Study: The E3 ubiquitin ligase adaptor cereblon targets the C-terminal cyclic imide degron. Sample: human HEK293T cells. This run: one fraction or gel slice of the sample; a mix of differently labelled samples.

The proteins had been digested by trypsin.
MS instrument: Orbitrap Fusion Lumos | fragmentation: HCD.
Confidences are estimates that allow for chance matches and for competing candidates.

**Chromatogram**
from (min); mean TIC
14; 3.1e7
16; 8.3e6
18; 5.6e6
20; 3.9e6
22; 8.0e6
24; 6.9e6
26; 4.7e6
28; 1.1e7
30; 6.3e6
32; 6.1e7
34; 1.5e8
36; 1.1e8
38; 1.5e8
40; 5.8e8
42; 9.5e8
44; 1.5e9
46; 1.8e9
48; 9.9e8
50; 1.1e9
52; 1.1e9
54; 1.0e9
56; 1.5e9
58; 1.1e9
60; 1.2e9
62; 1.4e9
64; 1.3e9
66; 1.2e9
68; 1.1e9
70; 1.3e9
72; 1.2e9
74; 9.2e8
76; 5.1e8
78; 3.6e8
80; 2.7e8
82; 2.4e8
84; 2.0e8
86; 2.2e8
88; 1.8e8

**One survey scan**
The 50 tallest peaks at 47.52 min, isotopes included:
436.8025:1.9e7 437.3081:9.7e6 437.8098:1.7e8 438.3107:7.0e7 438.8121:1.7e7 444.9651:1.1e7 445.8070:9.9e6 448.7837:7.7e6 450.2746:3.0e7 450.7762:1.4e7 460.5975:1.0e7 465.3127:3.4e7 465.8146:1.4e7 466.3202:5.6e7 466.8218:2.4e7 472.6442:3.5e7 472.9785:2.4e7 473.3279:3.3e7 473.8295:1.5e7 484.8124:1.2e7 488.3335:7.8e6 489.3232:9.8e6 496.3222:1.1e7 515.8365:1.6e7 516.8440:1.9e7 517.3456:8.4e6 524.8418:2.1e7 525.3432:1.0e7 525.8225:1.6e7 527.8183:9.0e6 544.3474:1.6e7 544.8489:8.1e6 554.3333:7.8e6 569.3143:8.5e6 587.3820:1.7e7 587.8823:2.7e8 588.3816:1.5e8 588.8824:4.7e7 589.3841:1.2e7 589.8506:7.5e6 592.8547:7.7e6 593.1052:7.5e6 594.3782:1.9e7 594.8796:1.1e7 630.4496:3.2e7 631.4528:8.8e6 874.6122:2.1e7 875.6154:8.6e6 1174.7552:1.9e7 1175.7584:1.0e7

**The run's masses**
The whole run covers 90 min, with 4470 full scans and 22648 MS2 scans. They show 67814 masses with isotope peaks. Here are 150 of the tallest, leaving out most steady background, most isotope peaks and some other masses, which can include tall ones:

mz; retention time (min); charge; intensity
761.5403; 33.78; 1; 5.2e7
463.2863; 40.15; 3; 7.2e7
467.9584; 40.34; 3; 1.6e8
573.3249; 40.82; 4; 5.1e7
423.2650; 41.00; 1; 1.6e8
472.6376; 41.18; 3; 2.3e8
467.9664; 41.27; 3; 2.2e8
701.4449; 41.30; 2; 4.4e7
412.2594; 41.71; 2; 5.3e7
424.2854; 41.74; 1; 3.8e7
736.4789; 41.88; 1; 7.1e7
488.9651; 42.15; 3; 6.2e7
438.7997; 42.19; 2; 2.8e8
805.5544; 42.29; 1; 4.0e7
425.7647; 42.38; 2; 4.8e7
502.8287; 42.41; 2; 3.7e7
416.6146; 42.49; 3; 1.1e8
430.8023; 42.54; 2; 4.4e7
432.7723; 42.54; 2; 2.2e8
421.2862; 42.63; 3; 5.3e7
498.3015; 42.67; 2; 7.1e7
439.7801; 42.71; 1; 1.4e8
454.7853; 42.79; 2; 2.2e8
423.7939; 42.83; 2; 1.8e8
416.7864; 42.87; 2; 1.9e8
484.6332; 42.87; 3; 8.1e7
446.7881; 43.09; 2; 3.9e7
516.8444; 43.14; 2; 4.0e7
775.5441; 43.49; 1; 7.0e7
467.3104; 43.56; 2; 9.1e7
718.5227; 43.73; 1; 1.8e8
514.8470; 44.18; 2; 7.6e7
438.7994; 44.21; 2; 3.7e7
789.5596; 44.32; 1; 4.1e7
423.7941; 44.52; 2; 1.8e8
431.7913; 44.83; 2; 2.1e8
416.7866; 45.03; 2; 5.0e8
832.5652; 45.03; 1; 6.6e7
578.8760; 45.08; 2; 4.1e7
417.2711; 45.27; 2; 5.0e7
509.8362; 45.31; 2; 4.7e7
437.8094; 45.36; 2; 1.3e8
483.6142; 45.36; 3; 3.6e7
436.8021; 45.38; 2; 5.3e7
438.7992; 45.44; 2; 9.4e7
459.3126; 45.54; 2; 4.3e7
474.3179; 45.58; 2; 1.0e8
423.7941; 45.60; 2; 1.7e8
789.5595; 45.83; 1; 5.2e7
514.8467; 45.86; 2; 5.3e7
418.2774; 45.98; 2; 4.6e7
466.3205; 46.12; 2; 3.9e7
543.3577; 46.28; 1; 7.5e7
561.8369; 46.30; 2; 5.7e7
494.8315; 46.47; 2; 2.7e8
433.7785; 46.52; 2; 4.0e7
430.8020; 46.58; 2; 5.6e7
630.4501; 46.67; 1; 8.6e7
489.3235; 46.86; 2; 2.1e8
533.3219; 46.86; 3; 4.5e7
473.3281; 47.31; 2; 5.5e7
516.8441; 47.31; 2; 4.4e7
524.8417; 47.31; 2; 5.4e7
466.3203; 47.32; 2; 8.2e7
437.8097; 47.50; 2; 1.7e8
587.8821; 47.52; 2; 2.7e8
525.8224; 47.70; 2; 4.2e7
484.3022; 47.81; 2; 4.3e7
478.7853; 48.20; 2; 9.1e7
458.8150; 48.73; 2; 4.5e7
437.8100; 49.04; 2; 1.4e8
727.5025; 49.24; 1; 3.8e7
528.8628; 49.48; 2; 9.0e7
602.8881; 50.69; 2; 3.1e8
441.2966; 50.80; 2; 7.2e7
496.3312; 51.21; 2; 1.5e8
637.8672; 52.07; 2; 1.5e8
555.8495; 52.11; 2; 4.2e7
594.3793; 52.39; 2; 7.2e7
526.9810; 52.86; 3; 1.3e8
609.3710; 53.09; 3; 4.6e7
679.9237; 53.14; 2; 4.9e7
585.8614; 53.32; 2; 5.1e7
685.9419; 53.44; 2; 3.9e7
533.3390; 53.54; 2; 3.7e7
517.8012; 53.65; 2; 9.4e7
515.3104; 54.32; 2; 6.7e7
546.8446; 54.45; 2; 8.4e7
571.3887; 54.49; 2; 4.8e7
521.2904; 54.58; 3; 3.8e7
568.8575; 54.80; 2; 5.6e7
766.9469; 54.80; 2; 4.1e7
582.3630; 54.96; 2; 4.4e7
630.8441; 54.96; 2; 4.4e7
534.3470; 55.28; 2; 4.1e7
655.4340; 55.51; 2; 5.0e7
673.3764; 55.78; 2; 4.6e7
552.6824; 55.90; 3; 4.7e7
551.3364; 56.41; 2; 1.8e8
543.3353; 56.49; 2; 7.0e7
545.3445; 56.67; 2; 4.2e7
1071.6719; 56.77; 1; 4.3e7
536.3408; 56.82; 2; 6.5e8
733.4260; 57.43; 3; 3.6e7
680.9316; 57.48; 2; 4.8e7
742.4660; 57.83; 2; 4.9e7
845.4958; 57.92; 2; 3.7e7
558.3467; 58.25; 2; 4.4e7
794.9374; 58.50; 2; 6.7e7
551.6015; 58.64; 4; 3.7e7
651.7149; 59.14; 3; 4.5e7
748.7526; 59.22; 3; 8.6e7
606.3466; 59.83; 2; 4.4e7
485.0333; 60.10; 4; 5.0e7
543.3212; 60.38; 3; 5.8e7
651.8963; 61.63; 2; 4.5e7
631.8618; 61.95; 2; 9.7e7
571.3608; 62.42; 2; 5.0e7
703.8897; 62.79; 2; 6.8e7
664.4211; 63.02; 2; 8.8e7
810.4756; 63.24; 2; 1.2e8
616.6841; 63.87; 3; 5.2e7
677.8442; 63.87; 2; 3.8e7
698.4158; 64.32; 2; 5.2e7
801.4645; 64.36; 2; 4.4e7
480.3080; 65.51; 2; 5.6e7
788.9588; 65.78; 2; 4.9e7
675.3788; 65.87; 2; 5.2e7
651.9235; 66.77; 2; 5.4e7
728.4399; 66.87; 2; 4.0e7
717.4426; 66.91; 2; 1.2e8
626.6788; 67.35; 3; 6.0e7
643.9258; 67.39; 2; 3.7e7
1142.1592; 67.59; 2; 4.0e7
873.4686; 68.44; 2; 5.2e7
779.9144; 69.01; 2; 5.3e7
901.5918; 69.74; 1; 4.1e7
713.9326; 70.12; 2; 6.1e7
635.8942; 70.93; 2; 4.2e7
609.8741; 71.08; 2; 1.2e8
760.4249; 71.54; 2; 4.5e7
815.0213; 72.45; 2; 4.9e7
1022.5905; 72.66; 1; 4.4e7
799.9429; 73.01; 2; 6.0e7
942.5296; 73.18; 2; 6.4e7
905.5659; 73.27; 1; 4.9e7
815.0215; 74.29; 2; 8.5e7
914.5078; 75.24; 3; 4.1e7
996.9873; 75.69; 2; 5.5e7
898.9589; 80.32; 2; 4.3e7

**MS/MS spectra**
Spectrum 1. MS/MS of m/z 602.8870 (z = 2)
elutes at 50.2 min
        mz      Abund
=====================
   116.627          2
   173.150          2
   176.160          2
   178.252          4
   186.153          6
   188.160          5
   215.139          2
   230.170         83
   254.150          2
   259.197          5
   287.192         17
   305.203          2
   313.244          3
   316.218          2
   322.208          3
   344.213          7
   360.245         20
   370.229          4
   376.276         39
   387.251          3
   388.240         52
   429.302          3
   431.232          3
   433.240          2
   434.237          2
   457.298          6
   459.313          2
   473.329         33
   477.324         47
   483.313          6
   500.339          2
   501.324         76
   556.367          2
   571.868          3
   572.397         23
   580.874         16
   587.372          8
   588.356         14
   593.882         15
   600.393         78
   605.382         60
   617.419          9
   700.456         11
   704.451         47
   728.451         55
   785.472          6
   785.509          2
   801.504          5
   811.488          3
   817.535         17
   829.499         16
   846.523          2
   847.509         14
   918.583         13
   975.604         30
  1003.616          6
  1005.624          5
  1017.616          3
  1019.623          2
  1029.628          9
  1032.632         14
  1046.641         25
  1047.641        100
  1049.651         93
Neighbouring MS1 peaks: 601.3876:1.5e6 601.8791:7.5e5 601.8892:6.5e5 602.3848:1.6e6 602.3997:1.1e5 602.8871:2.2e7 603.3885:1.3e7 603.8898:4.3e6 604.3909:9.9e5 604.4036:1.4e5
ID: [+229.1629]-GTLVQTK[+229.1629]
Confidence: 99%
What each peak is: {"internal TL": 215.139, "whole tag": 230.170, "a1": 259.197, "b1": 287.192, "y4-NH3++": 344.213, "a2": 360.245, "b2-H2O": 370.229, "y1": 376.276, "b2": 388.240, "y2-H2O": 459.313, "a3": 473.329, "y2": 477.324, "b3-H2O": 483.313, "b3": 501.324, "a4": 572.397, "y3-H2O": 587.372, "y3-NH3": 588.356, "p-H2O++": 593.882, "b4": 600.393, "y3": 605.382, "a5": 700.456, "y4": 704.451, "b5": 728.451, "a6": 801.504, "b6-H2O": 811.488, "y5": 817.535, "b6": 829.499, "y6": 918.583}

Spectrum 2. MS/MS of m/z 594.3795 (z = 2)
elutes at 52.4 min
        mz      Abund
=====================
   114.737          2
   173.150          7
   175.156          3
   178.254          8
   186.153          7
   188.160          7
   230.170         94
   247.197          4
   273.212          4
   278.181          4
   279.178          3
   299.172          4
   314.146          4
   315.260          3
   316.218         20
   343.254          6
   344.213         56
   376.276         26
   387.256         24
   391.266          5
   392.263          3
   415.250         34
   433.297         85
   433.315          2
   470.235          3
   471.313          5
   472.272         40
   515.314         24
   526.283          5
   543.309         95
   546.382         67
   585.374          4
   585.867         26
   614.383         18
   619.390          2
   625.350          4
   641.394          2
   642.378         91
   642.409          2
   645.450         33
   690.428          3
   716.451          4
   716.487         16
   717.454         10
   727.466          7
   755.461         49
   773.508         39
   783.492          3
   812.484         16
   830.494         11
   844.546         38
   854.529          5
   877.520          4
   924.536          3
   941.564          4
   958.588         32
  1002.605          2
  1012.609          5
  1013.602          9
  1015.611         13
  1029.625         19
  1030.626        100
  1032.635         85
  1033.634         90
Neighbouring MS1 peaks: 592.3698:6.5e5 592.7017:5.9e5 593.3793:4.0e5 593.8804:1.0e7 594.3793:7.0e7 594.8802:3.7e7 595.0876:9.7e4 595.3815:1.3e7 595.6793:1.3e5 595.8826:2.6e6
ID: [+229.1629]-NAGAVIGK[+229.1629]
Confidence: 99%
What each peak is: {"whole tag": 230.170, "internal AGAV": 299.172, "a1": 316.218, "b1": 344.213, "y1": 376.276, "y6++": 387.256, "b2": 415.250, "y2": 433.297, "b3": 472.272, "a4": 515.314, "b4-NH3": 526.283, "b4": 543.309, "y3": 546.382, "p-H2O++": 585.374, "p-NH3++": 585.867, "a5": 614.383, "b5-NH3": 625.350, "b5": 642.378, "y4": 645.450, "y5": 716.487, "a6": 727.466, "b6": 755.461, "y6": 773.508, "b7": 812.484, "y7": 844.546}

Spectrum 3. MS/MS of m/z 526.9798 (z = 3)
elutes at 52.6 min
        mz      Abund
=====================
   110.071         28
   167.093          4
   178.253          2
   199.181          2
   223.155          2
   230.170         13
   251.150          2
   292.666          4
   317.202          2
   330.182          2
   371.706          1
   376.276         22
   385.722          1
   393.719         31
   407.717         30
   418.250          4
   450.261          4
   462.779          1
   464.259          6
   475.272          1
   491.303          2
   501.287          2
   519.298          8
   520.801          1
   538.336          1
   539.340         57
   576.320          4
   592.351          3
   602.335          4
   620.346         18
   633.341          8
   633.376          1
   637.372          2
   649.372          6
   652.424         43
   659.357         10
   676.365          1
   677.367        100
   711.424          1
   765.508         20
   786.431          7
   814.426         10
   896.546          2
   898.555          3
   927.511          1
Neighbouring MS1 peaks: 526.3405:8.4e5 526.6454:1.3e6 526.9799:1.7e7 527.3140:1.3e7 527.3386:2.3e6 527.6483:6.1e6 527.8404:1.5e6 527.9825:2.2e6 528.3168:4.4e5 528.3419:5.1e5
ID: [+229.1629]-STTTGHLIYK[+229.1629]
Confidence: 99%
What each peak is: {"immonium H": 110.071, "internal HL-CO": 223.155, "whole tag": 230.170, "internal HL": 251.150, "b1": 317.202, "y1": 376.276, "b6++": 407.717, "b2": 418.250, "b7++": 464.259, "a3": 491.303, "b3-H2O": 501.287, "b3": 519.298, "b8++": 520.801, "y2": 539.340, "a4": 592.351, "b9++": 602.335, "b4": 620.346, "a5": 649.372, "y3": 652.424, "b5-H2O": 659.357, "b5": 677.367, "y4": 765.508, "a6": 786.431, "b6": 814.426, "b7": 927.511}

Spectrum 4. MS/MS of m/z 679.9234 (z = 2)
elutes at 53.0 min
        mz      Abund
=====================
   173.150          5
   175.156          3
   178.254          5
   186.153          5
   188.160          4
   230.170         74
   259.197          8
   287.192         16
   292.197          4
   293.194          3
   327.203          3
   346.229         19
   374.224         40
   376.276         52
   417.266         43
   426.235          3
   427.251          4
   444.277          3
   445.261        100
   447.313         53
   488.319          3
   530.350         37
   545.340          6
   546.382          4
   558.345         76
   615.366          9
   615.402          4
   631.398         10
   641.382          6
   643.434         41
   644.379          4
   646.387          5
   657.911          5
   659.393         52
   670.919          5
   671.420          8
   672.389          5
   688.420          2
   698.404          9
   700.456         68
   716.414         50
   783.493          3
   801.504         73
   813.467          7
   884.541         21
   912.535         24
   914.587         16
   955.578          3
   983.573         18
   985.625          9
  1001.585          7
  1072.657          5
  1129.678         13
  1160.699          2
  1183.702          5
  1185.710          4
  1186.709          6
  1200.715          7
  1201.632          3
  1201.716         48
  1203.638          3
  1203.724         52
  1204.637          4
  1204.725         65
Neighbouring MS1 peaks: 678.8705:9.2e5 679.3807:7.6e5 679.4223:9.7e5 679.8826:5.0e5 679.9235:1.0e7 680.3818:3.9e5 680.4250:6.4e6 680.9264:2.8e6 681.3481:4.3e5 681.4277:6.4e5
ID: [+229.1629]-GSAITGPVAK[+229.1629]
Confidence: 99%
What each peak is: {"whole tag": 230.170, "a1": 259.197, "b1": 287.192, "a2": 346.229, "b2": 374.224, "y1": 376.276, "a3": 417.266, "b3-H2O": 427.251, "b3": 445.261, "y2": 447.313, "a4": 530.350, "y3": 546.382, "b4": 558.345, "a5": 631.398, "b5-H2O": 641.382, "y4": 643.434, "b5": 659.393, "p-H2O++": 670.919, "p-H2O++ isotope": 671.420, "a6": 688.420, "b6-H2O": 698.404, "y5": 700.456, "b6": 716.414, "y6-H2O": 783.493, "y6": 801.504, "b7": 813.467, "a8": 884.541, "b8": 912.535, "y7": 914.587, "a9": 955.578, "b9": 983.573, "y8": 985.625, "y9": 1072.657}

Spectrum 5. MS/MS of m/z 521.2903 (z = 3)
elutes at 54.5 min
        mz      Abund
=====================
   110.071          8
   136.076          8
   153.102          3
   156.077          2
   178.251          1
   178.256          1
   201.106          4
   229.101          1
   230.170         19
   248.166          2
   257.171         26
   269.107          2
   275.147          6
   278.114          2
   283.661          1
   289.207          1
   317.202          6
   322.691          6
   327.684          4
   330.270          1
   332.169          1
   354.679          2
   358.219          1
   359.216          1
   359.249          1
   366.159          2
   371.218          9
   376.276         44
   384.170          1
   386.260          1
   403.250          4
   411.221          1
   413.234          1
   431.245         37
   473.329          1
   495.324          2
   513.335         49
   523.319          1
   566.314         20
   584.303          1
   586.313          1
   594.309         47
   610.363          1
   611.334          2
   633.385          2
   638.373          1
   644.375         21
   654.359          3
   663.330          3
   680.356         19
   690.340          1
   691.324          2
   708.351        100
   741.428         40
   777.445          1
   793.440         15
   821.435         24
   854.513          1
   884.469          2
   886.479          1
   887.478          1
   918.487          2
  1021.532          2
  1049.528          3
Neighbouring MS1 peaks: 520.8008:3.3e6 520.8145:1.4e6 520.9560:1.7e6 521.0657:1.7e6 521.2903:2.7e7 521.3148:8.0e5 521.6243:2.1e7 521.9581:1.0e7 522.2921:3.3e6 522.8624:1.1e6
ID: [+229.1629]-SNYNLPMHK[+229.1629]
Confidence: 99%
What each peak is: {"immonium H": 110.071, "immonium Y": 136.076, "internal PM-CO": 201.106, "internal PM": 229.101, "whole tag": 230.170, "y2++": 257.171, "internal MH": 269.107, "internal NY": 278.114, "a1": 289.207, "b1": 317.202, "y3++": 322.691, "y1-NH3": 359.249, "internal PMH": 366.159, "y4++": 371.218, "y1": 376.276, "a2": 403.250, "b2-H2O": 413.234, "b2": 431.245, "y2-H2O": 495.324, "y2": 513.335, "y7++": 566.314, "b3": 594.309, "y3": 644.375, "a4": 680.356, "b4-H2O": 690.340, "b4-NH3": 691.324, "b4": 708.351, "y4": 741.428, "a5": 793.440, "b5": 821.435, "y5": 854.513, "b6": 918.487, "a7": 1021.532, "b7": 1049.528}

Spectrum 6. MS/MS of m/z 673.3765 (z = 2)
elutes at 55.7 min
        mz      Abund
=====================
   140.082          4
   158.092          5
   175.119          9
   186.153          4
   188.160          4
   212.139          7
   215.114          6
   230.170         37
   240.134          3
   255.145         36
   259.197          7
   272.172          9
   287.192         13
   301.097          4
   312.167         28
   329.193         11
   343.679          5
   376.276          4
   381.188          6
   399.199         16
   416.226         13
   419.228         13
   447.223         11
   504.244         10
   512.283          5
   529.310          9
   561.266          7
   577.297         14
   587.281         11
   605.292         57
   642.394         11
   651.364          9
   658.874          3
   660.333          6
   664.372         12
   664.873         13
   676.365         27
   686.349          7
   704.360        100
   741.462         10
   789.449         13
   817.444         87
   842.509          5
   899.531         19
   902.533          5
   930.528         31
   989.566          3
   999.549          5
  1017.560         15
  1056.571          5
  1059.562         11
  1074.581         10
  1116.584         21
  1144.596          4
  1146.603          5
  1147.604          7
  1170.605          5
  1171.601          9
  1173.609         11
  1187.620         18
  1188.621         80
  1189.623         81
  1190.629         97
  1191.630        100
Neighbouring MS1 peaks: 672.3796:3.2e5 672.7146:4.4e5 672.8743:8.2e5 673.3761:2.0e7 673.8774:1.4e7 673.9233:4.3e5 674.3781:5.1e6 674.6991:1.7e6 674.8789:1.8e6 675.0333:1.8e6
ID: [+229.1629]-GC[+57.0215]GTVLLSGPR
Confidence: 99%
What each peak is: {"y1-NH3": 158.092, "y1": 175.119, "whole tag": 230.170, "y2-NH3": 255.145, "a1": 259.197, "y2": 272.172, "b1": 287.192, "y3-NH3": 312.167, "y3": 329.193, "y4-NH3": 399.199, "y4": 416.226, "a2": 419.228, "b2": 447.223, "b3": 504.244, "y5-NH3": 512.283, "y5": 529.310, "a4": 577.297, "b4-H2O": 587.281, "b4": 605.292, "y6": 642.394, "p-H2O++": 664.372, "p-H2O++ isotope": 664.873, "a5": 676.365, "b5-H2O": 686.349, "b5": 704.360, "y7": 741.462, "a6": 789.449, "b6": 817.444, "y8": 842.509, "y9": 899.531, "a7": 902.533, "b7": 930.528, "a8": 989.566, "b8-H2O": 999.549, "b8": 1017.560, "b9-H2O": 1056.571, "y10": 1059.562, "b9": 1074.581}

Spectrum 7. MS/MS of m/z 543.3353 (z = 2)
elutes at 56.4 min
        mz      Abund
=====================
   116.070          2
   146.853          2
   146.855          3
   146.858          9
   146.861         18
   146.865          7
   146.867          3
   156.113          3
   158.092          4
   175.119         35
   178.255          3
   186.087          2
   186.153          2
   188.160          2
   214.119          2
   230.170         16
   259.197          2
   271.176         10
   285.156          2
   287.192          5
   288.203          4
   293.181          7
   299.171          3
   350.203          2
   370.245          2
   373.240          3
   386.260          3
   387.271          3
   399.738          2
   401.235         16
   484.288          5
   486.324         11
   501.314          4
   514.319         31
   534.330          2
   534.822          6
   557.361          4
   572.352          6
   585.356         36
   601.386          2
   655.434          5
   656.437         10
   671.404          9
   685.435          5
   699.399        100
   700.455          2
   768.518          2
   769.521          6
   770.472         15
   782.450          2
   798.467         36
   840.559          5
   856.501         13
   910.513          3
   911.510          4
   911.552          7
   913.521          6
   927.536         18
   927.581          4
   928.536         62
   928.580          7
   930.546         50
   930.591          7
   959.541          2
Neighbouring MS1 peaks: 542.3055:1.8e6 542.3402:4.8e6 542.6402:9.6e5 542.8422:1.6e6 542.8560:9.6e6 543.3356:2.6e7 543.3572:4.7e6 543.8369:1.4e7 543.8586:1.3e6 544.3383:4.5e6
ID: [+229.1629]-GNLANVIR
Confidence: 99%
What each peak is: {"y1-NH3": 158.092, "y1": 175.119, "internal AN": 186.087, "internal NV": 214.119, "whole tag": 230.170, "a1": 259.197, "y2-NH3": 271.176, "internal ANV": 285.156, "b1": 287.192, "y2": 288.203, "internal NLA": 299.171, "y3-NH3": 370.245, "a2": 373.240, "y3": 387.271, "b2": 401.235, "y4-NH3": 484.288, "a3": 486.324, "y4": 501.314, "b3": 514.319, "p-H2O++": 534.330, "p-NH3++": 534.822, "a4": 557.361, "y5": 572.352, "b4": 585.356, "a5": 671.404, "y6": 685.435, "b5": 699.399, "a6": 770.472, "y7-NH3": 782.450, "b6": 798.467, "b7": 911.552}

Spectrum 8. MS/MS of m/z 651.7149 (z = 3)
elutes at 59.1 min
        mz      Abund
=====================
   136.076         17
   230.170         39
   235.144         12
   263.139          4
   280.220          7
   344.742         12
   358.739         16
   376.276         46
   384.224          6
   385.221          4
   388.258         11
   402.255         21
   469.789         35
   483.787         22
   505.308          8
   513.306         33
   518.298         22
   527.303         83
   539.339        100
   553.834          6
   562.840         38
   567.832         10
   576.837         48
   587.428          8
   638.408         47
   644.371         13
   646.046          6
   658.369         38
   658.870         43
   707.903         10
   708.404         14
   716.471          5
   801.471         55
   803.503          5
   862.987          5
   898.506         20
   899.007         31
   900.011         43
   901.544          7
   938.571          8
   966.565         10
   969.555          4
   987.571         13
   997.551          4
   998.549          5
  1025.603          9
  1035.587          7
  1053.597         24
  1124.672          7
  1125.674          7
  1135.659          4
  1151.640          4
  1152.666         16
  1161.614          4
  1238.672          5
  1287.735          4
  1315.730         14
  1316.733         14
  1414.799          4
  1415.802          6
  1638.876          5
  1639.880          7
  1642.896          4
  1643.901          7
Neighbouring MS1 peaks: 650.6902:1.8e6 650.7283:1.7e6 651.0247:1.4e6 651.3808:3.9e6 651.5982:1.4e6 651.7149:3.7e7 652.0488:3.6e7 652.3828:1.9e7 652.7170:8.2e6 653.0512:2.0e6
ID: [+229.1629]-K[+229.1629]ESYSVYVYK[+229.1629]
Confidence: 99%
What each peak is: {"immonium Y": 136.076, "whole tag": 230.170, "internal VY-CO": 235.144, "internal VY": 263.139, "b2++": 358.739, "y1": 376.276, "b3++": 402.255, "b4++": 483.787, "b5-H2O++": 518.298, "b5++": 527.303, "y2": 539.339, "b6-H2O++": 567.832, "b6++": 576.837, "b1": 587.428, "y3": 638.408, "p-NH3+++": 646.046, "b7++": 658.369, "b7++ isotope": 658.870, "b8++": 707.903, "b8++ isotope": 708.404, "b2": 716.471, "y4": 801.471, "b3": 803.503, "a4": 938.571, "b4": 966.565, "y6-H2O": 969.555, "y6": 987.571, "a5": 1025.603, "b5-H2O": 1035.587, "b5": 1053.597, "a6": 1124.672, "a6 isotope": 1125.674, "b6": 1152.666, "a7": 1287.735, "b7": 1315.730, "b7 isotope": 1316.733, "b8": 1414.799, "b8 isotope": 1415.802}

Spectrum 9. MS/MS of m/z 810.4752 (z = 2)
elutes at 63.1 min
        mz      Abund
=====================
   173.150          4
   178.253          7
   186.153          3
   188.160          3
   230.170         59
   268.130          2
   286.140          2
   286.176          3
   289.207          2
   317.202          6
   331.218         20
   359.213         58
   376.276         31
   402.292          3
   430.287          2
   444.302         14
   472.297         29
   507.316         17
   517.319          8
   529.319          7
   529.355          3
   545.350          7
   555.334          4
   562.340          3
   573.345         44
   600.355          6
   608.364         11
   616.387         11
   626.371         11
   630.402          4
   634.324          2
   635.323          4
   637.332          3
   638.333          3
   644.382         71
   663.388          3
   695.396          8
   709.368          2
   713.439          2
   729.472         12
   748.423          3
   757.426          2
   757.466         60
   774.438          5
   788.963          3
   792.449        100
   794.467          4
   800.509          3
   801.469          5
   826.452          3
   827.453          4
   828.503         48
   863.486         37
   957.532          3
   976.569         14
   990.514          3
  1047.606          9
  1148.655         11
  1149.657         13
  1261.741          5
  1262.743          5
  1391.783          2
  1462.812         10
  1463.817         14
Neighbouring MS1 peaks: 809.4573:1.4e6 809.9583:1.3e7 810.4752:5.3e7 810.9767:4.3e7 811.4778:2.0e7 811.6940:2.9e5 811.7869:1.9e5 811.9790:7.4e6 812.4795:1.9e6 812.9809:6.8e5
ID: [+229.1629]-EITALAPSTMK[+229.1629]
Confidence: 99%
What each peak is: {"whole tag": 230.170, "internal PST-H2O": 268.130, "internal PST": 286.140, "internal ITA": 286.176, "a1": 331.218, "b1": 359.213, "y1": 376.276, "a2": 444.302, "b2": 472.297, "y2": 507.316, "a3": 545.350, "b3-H2O": 555.334, "b3": 573.345, "y3": 608.364, "a4": 616.387, "b4-H2O": 626.371, "b4": 644.382, "y4": 695.396, "a5": 729.472, "b5": 757.466, "y5-H2O": 774.438, "y5": 792.449, "a6": 800.509, "p-H2O++": 801.469, "b6": 828.503, "y6": 863.486, "y7": 976.569, "y8": 1047.606, "y9": 1148.655, "y9 isotope": 1149.657, "y10": 1261.741, "y10 isotope": 1262.743}

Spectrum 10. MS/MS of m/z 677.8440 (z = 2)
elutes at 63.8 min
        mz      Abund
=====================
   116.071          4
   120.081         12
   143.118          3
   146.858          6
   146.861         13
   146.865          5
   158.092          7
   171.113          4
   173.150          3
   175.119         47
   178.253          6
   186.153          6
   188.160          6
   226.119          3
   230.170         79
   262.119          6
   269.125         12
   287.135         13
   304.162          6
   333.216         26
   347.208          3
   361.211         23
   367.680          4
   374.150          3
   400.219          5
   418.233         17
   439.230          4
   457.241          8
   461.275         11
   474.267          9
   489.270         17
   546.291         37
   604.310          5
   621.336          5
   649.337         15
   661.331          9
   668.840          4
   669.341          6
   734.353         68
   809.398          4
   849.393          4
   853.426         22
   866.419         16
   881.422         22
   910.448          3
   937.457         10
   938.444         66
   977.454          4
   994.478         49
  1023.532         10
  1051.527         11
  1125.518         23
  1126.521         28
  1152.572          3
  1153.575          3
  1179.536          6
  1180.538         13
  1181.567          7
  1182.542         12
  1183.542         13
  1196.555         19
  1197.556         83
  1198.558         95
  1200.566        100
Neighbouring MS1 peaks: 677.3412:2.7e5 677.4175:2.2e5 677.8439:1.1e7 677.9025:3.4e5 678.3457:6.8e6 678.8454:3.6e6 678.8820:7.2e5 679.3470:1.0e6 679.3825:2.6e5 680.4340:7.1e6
ID: [+229.1629]-MGAGMGFGLER
Confidence: 99%
What each peak is: {"immonium F": 120.081, "internal GL-CO": 143.118, "y1-NH3": 158.092, "internal GL": 171.113, "y1": 175.119, "whole tag": 230.170, "internal GFG": 262.119, "y2-NH3": 287.135, "y2": 304.162, "a1": 333.216, "b1": 361.211, "b2-H2O": 400.219, "b2": 418.233, "y4-NH3": 457.241, "a3": 461.275, "y4": 474.267, "b3": 489.270, "b4": 546.291, "y5-NH3": 604.310, "y5": 621.336, "y6-NH3": 661.331, "p-H2O++": 668.840, "b6": 734.353, "y7": 809.398, "y8-NH3": 849.393, "a7": 853.426, "y8": 866.419, "b7": 881.422, "a8": 910.448, "y9": 937.457, "b8": 938.444, "y10-NH3": 977.454, "y10": 994.478, "a9": 1023.532, "b9": 1051.527}

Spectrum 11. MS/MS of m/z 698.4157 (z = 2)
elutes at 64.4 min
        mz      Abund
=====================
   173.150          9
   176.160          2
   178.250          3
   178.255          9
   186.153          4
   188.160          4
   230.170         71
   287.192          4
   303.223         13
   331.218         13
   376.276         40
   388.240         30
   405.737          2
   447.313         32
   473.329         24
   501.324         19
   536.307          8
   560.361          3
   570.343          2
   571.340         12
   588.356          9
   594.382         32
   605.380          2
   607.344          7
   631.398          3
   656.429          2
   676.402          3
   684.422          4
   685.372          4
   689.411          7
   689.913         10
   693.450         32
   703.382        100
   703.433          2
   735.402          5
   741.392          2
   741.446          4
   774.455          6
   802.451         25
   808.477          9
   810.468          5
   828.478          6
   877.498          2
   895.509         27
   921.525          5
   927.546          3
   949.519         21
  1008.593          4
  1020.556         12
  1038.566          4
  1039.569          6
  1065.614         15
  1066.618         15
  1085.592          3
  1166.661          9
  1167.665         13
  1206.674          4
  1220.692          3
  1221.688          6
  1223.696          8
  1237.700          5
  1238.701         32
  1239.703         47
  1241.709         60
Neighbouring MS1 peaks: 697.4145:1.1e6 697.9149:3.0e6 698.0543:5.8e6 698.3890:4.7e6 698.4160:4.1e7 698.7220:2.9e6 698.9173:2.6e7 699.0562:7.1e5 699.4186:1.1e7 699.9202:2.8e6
ID: [+229.1629]-TGISDVFAK[+229.1629]
Confidence: 99%
What each peak is: {"whole tag": 230.170, "a1": 303.223, "b1": 331.218, "y1": 376.276, "b2": 388.240, "y2": 447.313, "a3": 473.329, "b3": 501.324, "a4": 560.361, "b4-H2O": 570.343, "b4": 588.356, "y3": 594.382, "b5-H2O": 685.372, "p-H2O++": 689.411, "p-H2O++ isotope": 689.913, "y4": 693.450, "b5": 703.382, "a6": 774.455, "b6": 802.451, "y5": 808.477, "y6-H2O": 877.498, "y6": 895.509, "a7": 921.525, "b7": 949.519, "y7": 1008.593, "b8": 1020.556, "y8": 1065.614, "y8 isotope": 1066.618}

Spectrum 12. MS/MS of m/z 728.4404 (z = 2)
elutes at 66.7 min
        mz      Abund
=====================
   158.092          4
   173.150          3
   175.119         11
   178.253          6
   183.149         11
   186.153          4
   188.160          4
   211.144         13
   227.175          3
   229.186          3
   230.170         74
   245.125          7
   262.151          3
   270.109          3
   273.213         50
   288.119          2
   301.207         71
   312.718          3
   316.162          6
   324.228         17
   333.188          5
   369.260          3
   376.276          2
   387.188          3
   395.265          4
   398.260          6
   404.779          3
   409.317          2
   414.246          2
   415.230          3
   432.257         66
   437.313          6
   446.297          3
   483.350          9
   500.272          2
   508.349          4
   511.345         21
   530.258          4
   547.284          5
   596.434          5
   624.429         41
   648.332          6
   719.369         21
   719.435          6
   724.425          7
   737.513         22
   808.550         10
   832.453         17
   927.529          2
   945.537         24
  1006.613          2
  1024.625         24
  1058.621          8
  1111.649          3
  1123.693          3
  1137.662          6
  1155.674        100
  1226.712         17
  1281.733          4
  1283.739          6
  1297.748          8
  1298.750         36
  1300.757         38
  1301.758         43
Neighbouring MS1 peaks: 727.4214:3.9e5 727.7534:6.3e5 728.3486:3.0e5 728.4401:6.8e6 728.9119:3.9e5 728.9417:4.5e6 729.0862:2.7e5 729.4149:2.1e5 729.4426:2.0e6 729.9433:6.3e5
ID: [+229.1629]-APILIATDVASR
Confidence: 99%
What each peak is: {"y1-NH3": 158.092, "y1": 175.119, "internal PI-CO": 183.149, "internal PI": 211.144, "internal IL": 227.175, "whole tag": 230.170, "y2-NH3": 245.125, "y2": 262.151, "internal ATD-H2O": 270.109, "a1": 273.213, "internal ATD": 288.119, "b1": 301.207, "y3-NH3": 316.162, "internal PIL": 324.228, "y3": 333.188, "internal ATDV": 387.188, "b2": 398.260, "y4-H2O": 414.246, "y4-NH3": 415.230, "y4": 432.257, "internal PILI": 437.313, "a3": 483.350, "internal PILIA": 508.349, "b3": 511.345, "y5-NH3": 530.258, "y5": 547.284, "a4": 596.434, "b4": 624.429, "y6": 648.332, "y7": 719.369, "p-H2O++": 719.435, "b5": 737.513, "b6": 808.550, "y8": 832.453, "y9-H2O": 927.529, "y9": 945.537, "b8-H2O": 1006.613, "b8": 1024.625, "y10": 1058.621, "b9": 1123.693, "y11-H2O": 1137.662, "y11": 1155.674}

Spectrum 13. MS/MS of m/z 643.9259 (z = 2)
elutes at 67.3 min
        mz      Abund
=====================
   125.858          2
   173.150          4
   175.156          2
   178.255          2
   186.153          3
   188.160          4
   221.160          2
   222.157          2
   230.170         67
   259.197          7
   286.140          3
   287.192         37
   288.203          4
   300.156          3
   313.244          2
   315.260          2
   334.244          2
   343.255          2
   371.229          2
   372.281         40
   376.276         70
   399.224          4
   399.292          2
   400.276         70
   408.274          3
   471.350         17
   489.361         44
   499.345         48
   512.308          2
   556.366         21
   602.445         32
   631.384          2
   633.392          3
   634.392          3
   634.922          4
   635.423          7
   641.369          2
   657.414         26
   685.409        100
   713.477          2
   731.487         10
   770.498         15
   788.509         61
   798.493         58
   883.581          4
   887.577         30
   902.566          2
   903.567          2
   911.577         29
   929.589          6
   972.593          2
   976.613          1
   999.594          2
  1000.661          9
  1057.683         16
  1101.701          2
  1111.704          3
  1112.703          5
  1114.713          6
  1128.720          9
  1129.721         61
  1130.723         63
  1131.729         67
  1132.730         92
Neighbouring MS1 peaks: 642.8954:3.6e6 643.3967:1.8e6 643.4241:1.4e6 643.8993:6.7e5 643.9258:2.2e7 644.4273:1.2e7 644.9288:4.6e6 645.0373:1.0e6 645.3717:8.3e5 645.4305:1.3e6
ID: [+229.1629]-GLVGEIIK[+229.1629]
Confidence: 99%
What each peak is: {"whole tag": 230.170, "a1": 259.197, "internal VGE": 286.140, "b1": 287.192, "internal GEI": 300.156, "a2": 372.281, "y1": 376.276, "internal LVGE": 399.224, "b2": 400.276, "a3": 471.350, "y2": 489.361, "b3": 499.345, "b4": 556.366, "y3": 602.445, "p-H2O++": 634.922, "a5": 657.414, "b5": 685.409, "y4-H2O": 713.477, "y4": 731.487, "y5-H2O": 770.498, "y5": 788.509, "b6": 798.493, "a7": 883.581, "y6": 887.577, "b7": 911.577, "y7": 1000.661}

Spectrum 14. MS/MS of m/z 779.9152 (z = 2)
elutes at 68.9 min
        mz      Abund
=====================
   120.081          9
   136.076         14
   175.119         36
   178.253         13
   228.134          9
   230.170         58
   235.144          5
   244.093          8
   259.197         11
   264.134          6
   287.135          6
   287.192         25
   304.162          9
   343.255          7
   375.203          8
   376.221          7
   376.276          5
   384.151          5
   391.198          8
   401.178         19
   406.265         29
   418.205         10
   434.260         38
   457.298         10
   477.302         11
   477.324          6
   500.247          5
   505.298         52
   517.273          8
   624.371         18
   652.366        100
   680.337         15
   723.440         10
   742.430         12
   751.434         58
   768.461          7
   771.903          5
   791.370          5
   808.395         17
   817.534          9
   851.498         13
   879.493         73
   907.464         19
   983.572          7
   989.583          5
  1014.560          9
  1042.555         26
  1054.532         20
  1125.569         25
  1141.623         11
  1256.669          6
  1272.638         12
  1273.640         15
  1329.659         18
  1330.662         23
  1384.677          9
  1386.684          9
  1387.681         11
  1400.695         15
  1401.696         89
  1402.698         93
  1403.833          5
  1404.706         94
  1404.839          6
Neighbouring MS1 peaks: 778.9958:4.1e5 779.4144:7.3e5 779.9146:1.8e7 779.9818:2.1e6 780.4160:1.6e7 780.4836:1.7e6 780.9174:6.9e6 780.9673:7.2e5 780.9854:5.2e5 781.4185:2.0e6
ID: [+229.1629]-GFAFVQYVNER
Confidence: 99%
What each peak is: {"immonium F": 120.081, "immonium Y": 136.076, "y1": 175.119, "internal VQ": 228.134, "whole tag": 230.170, "internal NE": 244.093, "a1": 259.197, "y2-NH3": 287.135, "b1": 287.192, "y2": 304.162, "internal FVQ": 375.203, "internal VQY": 391.198, "y3-NH3": 401.178, "a2": 406.265, "y3": 418.205, "b2": 434.260, "a3": 477.302, "y4-NH3": 500.247, "b3": 505.298, "y4": 517.273, "a4": 624.371, "b4": 652.366, "y5": 680.337, "a5": 723.440, "b5": 751.434, "y6-NH3": 791.370, "y6": 808.395, "a6": 851.498, "b6": 879.493, "y7": 907.464, "a7": 1014.560, "b7": 1042.555, "y8": 1054.532, "y9": 1125.569, "b8": 1141.623, "y10": 1272.638, "y10 isotope": 1273.640}

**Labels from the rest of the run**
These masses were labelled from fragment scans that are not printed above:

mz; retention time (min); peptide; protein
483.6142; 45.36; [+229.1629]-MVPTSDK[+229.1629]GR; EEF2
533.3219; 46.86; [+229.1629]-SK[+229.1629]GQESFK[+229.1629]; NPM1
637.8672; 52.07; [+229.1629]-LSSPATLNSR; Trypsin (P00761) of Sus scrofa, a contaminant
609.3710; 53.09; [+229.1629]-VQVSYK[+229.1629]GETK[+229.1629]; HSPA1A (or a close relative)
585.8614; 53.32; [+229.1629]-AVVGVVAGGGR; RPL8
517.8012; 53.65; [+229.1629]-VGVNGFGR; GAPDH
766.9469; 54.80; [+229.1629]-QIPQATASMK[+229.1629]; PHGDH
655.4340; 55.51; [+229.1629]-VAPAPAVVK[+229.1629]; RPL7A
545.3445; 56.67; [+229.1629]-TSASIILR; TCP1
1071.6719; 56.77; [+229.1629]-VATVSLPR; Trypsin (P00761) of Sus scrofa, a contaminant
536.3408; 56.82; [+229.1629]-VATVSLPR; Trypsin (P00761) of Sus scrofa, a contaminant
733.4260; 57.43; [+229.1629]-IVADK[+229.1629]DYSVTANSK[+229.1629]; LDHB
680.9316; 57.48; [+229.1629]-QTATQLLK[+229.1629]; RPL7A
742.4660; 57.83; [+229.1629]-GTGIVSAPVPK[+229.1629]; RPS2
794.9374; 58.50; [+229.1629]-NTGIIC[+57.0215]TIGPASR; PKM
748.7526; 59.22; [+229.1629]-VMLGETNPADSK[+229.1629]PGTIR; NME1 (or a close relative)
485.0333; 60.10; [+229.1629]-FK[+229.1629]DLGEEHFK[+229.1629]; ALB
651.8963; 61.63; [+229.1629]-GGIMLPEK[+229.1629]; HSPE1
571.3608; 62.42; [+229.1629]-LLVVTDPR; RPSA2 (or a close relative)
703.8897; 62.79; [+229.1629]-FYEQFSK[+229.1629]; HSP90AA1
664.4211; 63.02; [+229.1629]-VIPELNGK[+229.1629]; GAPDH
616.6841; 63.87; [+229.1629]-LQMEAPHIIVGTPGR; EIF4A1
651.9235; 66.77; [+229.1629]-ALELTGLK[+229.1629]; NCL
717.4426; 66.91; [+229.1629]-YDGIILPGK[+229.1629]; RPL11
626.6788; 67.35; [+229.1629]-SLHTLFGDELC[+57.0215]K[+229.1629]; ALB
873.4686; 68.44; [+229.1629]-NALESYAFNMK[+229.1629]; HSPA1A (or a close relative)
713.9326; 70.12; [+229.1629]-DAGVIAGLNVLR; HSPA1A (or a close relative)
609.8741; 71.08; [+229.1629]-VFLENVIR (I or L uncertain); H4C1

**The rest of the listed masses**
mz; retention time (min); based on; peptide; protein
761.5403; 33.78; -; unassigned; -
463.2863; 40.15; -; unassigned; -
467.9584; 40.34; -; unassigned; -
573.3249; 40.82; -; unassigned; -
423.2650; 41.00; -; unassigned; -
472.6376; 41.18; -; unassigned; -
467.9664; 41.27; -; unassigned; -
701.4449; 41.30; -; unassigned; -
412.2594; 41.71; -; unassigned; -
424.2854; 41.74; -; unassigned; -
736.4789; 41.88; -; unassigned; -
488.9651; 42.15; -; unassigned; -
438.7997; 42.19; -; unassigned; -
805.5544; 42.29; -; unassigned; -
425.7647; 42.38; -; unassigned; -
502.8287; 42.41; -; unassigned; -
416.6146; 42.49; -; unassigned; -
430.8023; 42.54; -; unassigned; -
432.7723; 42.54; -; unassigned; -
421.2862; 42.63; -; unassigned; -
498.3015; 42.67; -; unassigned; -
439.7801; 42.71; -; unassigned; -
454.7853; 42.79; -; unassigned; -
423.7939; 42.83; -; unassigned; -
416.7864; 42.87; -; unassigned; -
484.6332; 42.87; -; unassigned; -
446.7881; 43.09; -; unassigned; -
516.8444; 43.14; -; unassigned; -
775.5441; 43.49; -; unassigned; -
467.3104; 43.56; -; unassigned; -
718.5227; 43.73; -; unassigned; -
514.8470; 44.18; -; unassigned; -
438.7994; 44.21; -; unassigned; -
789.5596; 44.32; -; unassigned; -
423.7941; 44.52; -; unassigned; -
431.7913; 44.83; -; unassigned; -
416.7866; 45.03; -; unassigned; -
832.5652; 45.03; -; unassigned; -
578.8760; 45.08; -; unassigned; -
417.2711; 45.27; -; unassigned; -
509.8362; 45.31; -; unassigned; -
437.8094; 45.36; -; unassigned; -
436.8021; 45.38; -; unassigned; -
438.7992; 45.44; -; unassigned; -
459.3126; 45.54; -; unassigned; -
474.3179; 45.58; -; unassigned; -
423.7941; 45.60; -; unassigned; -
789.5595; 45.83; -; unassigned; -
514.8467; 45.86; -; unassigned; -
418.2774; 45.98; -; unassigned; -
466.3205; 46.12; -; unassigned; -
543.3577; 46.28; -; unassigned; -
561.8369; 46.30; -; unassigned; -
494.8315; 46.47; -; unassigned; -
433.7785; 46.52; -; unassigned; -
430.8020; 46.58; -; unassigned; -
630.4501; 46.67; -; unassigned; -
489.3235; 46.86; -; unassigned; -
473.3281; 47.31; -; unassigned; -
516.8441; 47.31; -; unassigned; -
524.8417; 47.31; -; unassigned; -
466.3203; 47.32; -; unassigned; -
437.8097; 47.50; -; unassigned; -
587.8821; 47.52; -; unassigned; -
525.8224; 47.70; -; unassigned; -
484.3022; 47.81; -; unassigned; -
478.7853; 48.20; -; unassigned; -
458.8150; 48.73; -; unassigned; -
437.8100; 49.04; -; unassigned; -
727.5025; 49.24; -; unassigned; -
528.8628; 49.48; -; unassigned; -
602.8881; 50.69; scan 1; [+229.1629]-GTLVQTK[+229.1629]; H1-3 (or a close relative)
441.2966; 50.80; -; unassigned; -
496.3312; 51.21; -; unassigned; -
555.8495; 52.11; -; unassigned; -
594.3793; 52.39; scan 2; [+229.1629]-NAGAVIGK[+229.1629]; HNRNPK
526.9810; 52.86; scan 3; [+229.1629]-STTTGHLIYK[+229.1629]; EEF1A1 (or a close relative)
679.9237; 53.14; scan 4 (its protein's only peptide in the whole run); [+229.1629]-GSAITGPVAK[+229.1629]; RPL23 (rests on one peptide)
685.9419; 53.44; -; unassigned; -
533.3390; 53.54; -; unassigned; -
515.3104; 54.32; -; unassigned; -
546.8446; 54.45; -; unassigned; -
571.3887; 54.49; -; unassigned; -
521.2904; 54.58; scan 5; [+229.1629]-SNYNLPMHK[+229.1629]; RPL4
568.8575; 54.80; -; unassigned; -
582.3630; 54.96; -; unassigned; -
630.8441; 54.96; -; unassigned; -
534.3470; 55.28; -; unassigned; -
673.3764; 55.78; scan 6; [+229.1629]-GC[+57.0215]GTVLLSGPR; RPL18
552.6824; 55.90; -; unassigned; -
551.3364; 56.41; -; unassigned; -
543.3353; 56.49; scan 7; [+229.1629]-GNLANVIR; SLC25A5 (or a close relative)
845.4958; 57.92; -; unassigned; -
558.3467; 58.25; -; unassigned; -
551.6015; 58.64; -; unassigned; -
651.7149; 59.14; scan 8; [+229.1629]-K[+229.1629]ESYSVYVYK[+229.1629]; H2BC9 (or a close relative)
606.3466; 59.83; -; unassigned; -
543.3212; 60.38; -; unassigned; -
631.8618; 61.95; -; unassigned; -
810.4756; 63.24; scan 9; [+229.1629]-EITALAPSTMK[+229.1629]; ACTG1 (or a close relative)
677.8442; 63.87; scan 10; [+229.1629]-MGAGMGFGLER; HNRNPM
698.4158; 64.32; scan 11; [+229.1629]-TGISDVFAK[+229.1629]; NCL
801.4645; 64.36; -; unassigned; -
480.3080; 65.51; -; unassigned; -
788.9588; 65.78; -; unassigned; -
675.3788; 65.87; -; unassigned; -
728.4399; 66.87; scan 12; [+229.1629]-APILIATDVASR; DDX17 (or a close relative)
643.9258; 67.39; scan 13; [+229.1629]-GLVGEIIK[+229.1629]; NME1 (or a close relative)
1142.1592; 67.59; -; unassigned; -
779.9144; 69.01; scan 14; [+229.1629]-GFAFVQYVNER; HNRNPC
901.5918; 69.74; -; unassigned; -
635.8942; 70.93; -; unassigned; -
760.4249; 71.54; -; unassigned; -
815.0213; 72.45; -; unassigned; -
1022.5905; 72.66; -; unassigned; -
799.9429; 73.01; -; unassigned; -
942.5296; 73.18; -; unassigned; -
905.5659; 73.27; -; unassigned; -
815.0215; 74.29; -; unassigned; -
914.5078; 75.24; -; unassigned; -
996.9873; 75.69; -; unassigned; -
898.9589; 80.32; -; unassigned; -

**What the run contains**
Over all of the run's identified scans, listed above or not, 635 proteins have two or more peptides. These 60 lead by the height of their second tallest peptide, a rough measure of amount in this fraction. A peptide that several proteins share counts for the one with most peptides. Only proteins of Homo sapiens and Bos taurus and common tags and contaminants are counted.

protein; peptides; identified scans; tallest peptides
Histone H1.3 (H1-3, P16402); 8; 21; 3.1e8 1.9e8 2.7e7
Albumin (ALB, P02769, Bos taurus); 22; 64; 3.1e8 1.7e8 1.6e8
Trypsin (P00761, Sus scrofa), a common contaminant; 3; 7; 6.5e8 1.5e8 7.7e5
Elongation factor 1-alpha 1 (EEF1A1, P68104) (or a close relative); 10; 25; 2.3e8 1.3e8 1.0e8
Histone H4 (H4C1, P62805); 3; 11; 4.3e8 1.2e8 7.3e6
Glyceraldehyde-3-phosphate dehydrogenase (GAPDH, P10096, Bos taurus); 4; 9; 1.7e8 9.4e7 8.8e7
Actin, cytoplasmic 2 (ACTG1, P63261) (or a close relative); 13; 45; 1.2e8 5.9e7 6.2e6
Tubulin alpha-1A chain (TUBA1A, Q71U36) (or a close relative); 10; 23; 1.6e8 5.8e7 5.0e7
Heat shock 70 kDa protein 1A (HSPA1A, P0DMV8) (or a close relative); 9; 34; 6.1e7 5.3e7 5.2e7
Heterogeneous nuclear ribonucleoproteins C1/C2 (HNRNPC, P07910); 8; 17; 1.5e8 5.3e7 2.2e7
Nucleolin (NCL, P19338); 11; 19; 5.4e7 5.2e7 3.0e7
Large ribosomal subunit protein eL8 (RPL7A, P62424); 8; 23; 5.0e7 4.8e7 1.9e7
Heterogeneous nuclear ribonucleoprotein K (HNRNPK, P61978); 4; 10; 7.2e7 4.6e7 1.9e7
Heat shock cognate 71 kDa protein (HSPA8, P11142); 13; 34; 4.6e7 3.9e7 1.3e7
Elongation factor 2 (EEF2, P13639); 15; 36; 4.5e7 3.7e7 3.6e7
Heat shock protein HSP 90-alpha (HSP90AA1, P07900); 8; 20; 6.8e7 3.7e7 1.6e7
Nucleoside diphosphate kinase A (NME1, P15531) (or a close relative); 4; 11; 8.6e7 3.7e7 2.9e6
60 kDa heat shock protein, mitochondrial (HSPD1, P10809); 8; 21; 4.1e7 3.5e7 2.7e7
10 kDa heat shock protein, mitochondrial (HSPE1, P61604); 6; 11; 4.5e7 3.5e7 1.7e7
ADP/ATP translocase 2 (SLC25A5, P05141); 6; 15; 7.0e7 3.1e7 2.0e7
Alpha-enolase (ENO1, P06733); 9; 24; 6.2e7 2.9e7 9.9e6
Large ribosomal subunit protein uL5 (RPL11, P62913); 2; 6; 1.2e8 2.8e7
Nucleophosmin (NPM1, P06748); 8; 17; 4.5e7 2.6e7 1.7e7
High mobility group protein B1 (HMGB1, P09429); 9; 23; 2.4e7 2.4e7 2.0e7
Triosephosphate isomerase (TPI1, P60174); 5; 11; 2.3e7 2.3e7 1.1e7
D-3-phosphoglycerate dehydrogenase (PHGDH, O43175); 5; 15; 4.1e7 2.2e7 4.4e6
Heterogeneous nuclear ribonucleoprotein R (HNRNPR, O43390); 7; 12; 3.1e7 2.2e7 8.7e6
Eukaryotic initiation factor 4A-I (EIF4A1, P60842); 6; 20; 5.2e7 2.1e7 1.9e7
Large ribosomal subunit protein uL4 (RPL4, P36578); 5; 15; 3.8e7 2.1e7 1.3e7
Large ribosomal subunit protein uL2 (RPL8, P62917); 4; 13; 5.1e7 2.1e7 7.2e6
Glyceraldehyde-3-phosphate dehydrogenase (GAPDH, P04406); 4; 11; 2.7e7 2.1e7 1.3e7
T-complex protein 1 subunit eta (CCT7, Q99832); 11; 30; 2.2e7 2.0e7 2.0e7
Small ribosomal subunit protein eS1 (RPS3A, P61247); 10; 24; 2.4e7 2.0e7 1.6e7
Fructose-bisphosphate aldolase A (ALDOA, P04075); 8; 16; 3.5e7 2.0e7 1.0e7
Small ribosomal subunit protein uS3 (RPS3, P23396); 5; 12; 4.1e7 2.0e7 8.7e6
Stress-70 protein, mitochondrial (HSPA9, P38646); 5; 11; 2.2e7 2.0e7 8.9e6
Phosphoglycerate kinase 1 (PGK1, P00558); 7; 13; 2.6e7 1.9e7 1.3e7
Heterogeneous nuclear ribonucleoprotein M (HNRNPM, P52272); 7; 20; 3.8e7 1.8e7 1.7e7
Large ribosomal subunit protein uL30 (RPL7, P18124); 7; 13; 3.5e7 1.8e7 1.5e7
Small ribosomal subunit protein uS5 (RPS2, P15880); 4; 10; 4.9e7 1.8e7 2.0e6
Heterogeneous nuclear ribonucleoprotein U (HNRNPU, Q00839); 15; 39; 1.9e7 1.7e7 1.6e7
GTP-binding nuclear protein Ran (RAN, P62826); 5; 13; 1.8e7 1.7e7 4.9e6
Prohibitin-2 (PHB2, Q99623); 5; 12; 2.6e7 1.7e7 1.1e7
Large ribosomal subunit protein uL3 (RPL3, P39023); 5; 15; 1.9e7 1.6e7 7.4e6
ATP synthase F(1) complex subunit beta, mitochondrial (ATP5F1B, P06576); 5; 13; 3.7e7 1.6e7 9.3e6
X-ray repair cross-complementing protein 5 (XRCC5, P13010); 3; 6; 3.4e7 1.6e7 7.5e6
Peroxiredoxin-1 (PRDX1, Q06830); 8; 22; 2.7e7 1.5e7 1.3e7
Fatty acid synthase (FASN, P49327); 20; 49; 1.5e7 1.3e7 9.5e6
Heat shock 70 kDa protein 4 (HSPA4, P34932); 10; 19; 1.8e7 1.3e7 5.1e6
Endoplasmic reticulum chaperone BiP (HSPA5, P11021); 9; 19; 2.2e7 1.3e7 1.1e7
Keratin, type II cytoskeletal 1 (KRT1, P04264), a common contaminant; 8; 14; 1.9e7 1.3e7 1.1e7
Small ribosomal subunit protein uS17 (RPS11, P62280); 3; 7; 1.7e7 1.3e7 1.6e6
Poly [ADP-ribose] polymerase 1 (PARP1, P09874); 13; 26; 4.2e7 1.2e7 5.7e6
T-complex protein 1 subunit delta (CCT4, P50991); 10; 25; 2.4e7 1.2e7 9.6e6
ATP synthase F(1) complex subunit alpha, mitochondrial (ATP5F1A, P25705); 7; 18; 2.1e7 1.2e7 8.5e6
Histone H3.3 (H3-3A, P84243) (or a close relative); 4; 11; 1.4e7 1.2e7 4.2e6
Peptidyl-prolyl cis-trans isomerase A (PPIA, P62937); 5; 10; 1.8e7 1.2e7 6.0e6
Serine hydroxymethyltransferase, mitochondrial (SHMT2, P34897); 3; 6; 1.6e7 1.2e7 3.2e6
T-complex protein 1 subunit alpha (TCP1, P17987); 8; 20; 4.2e7 1.1e7 5.5e6
Tubulin beta-4B chain (TUBB4B, P68371); 7; 14; 3.5e7 1.1e7 4.0e6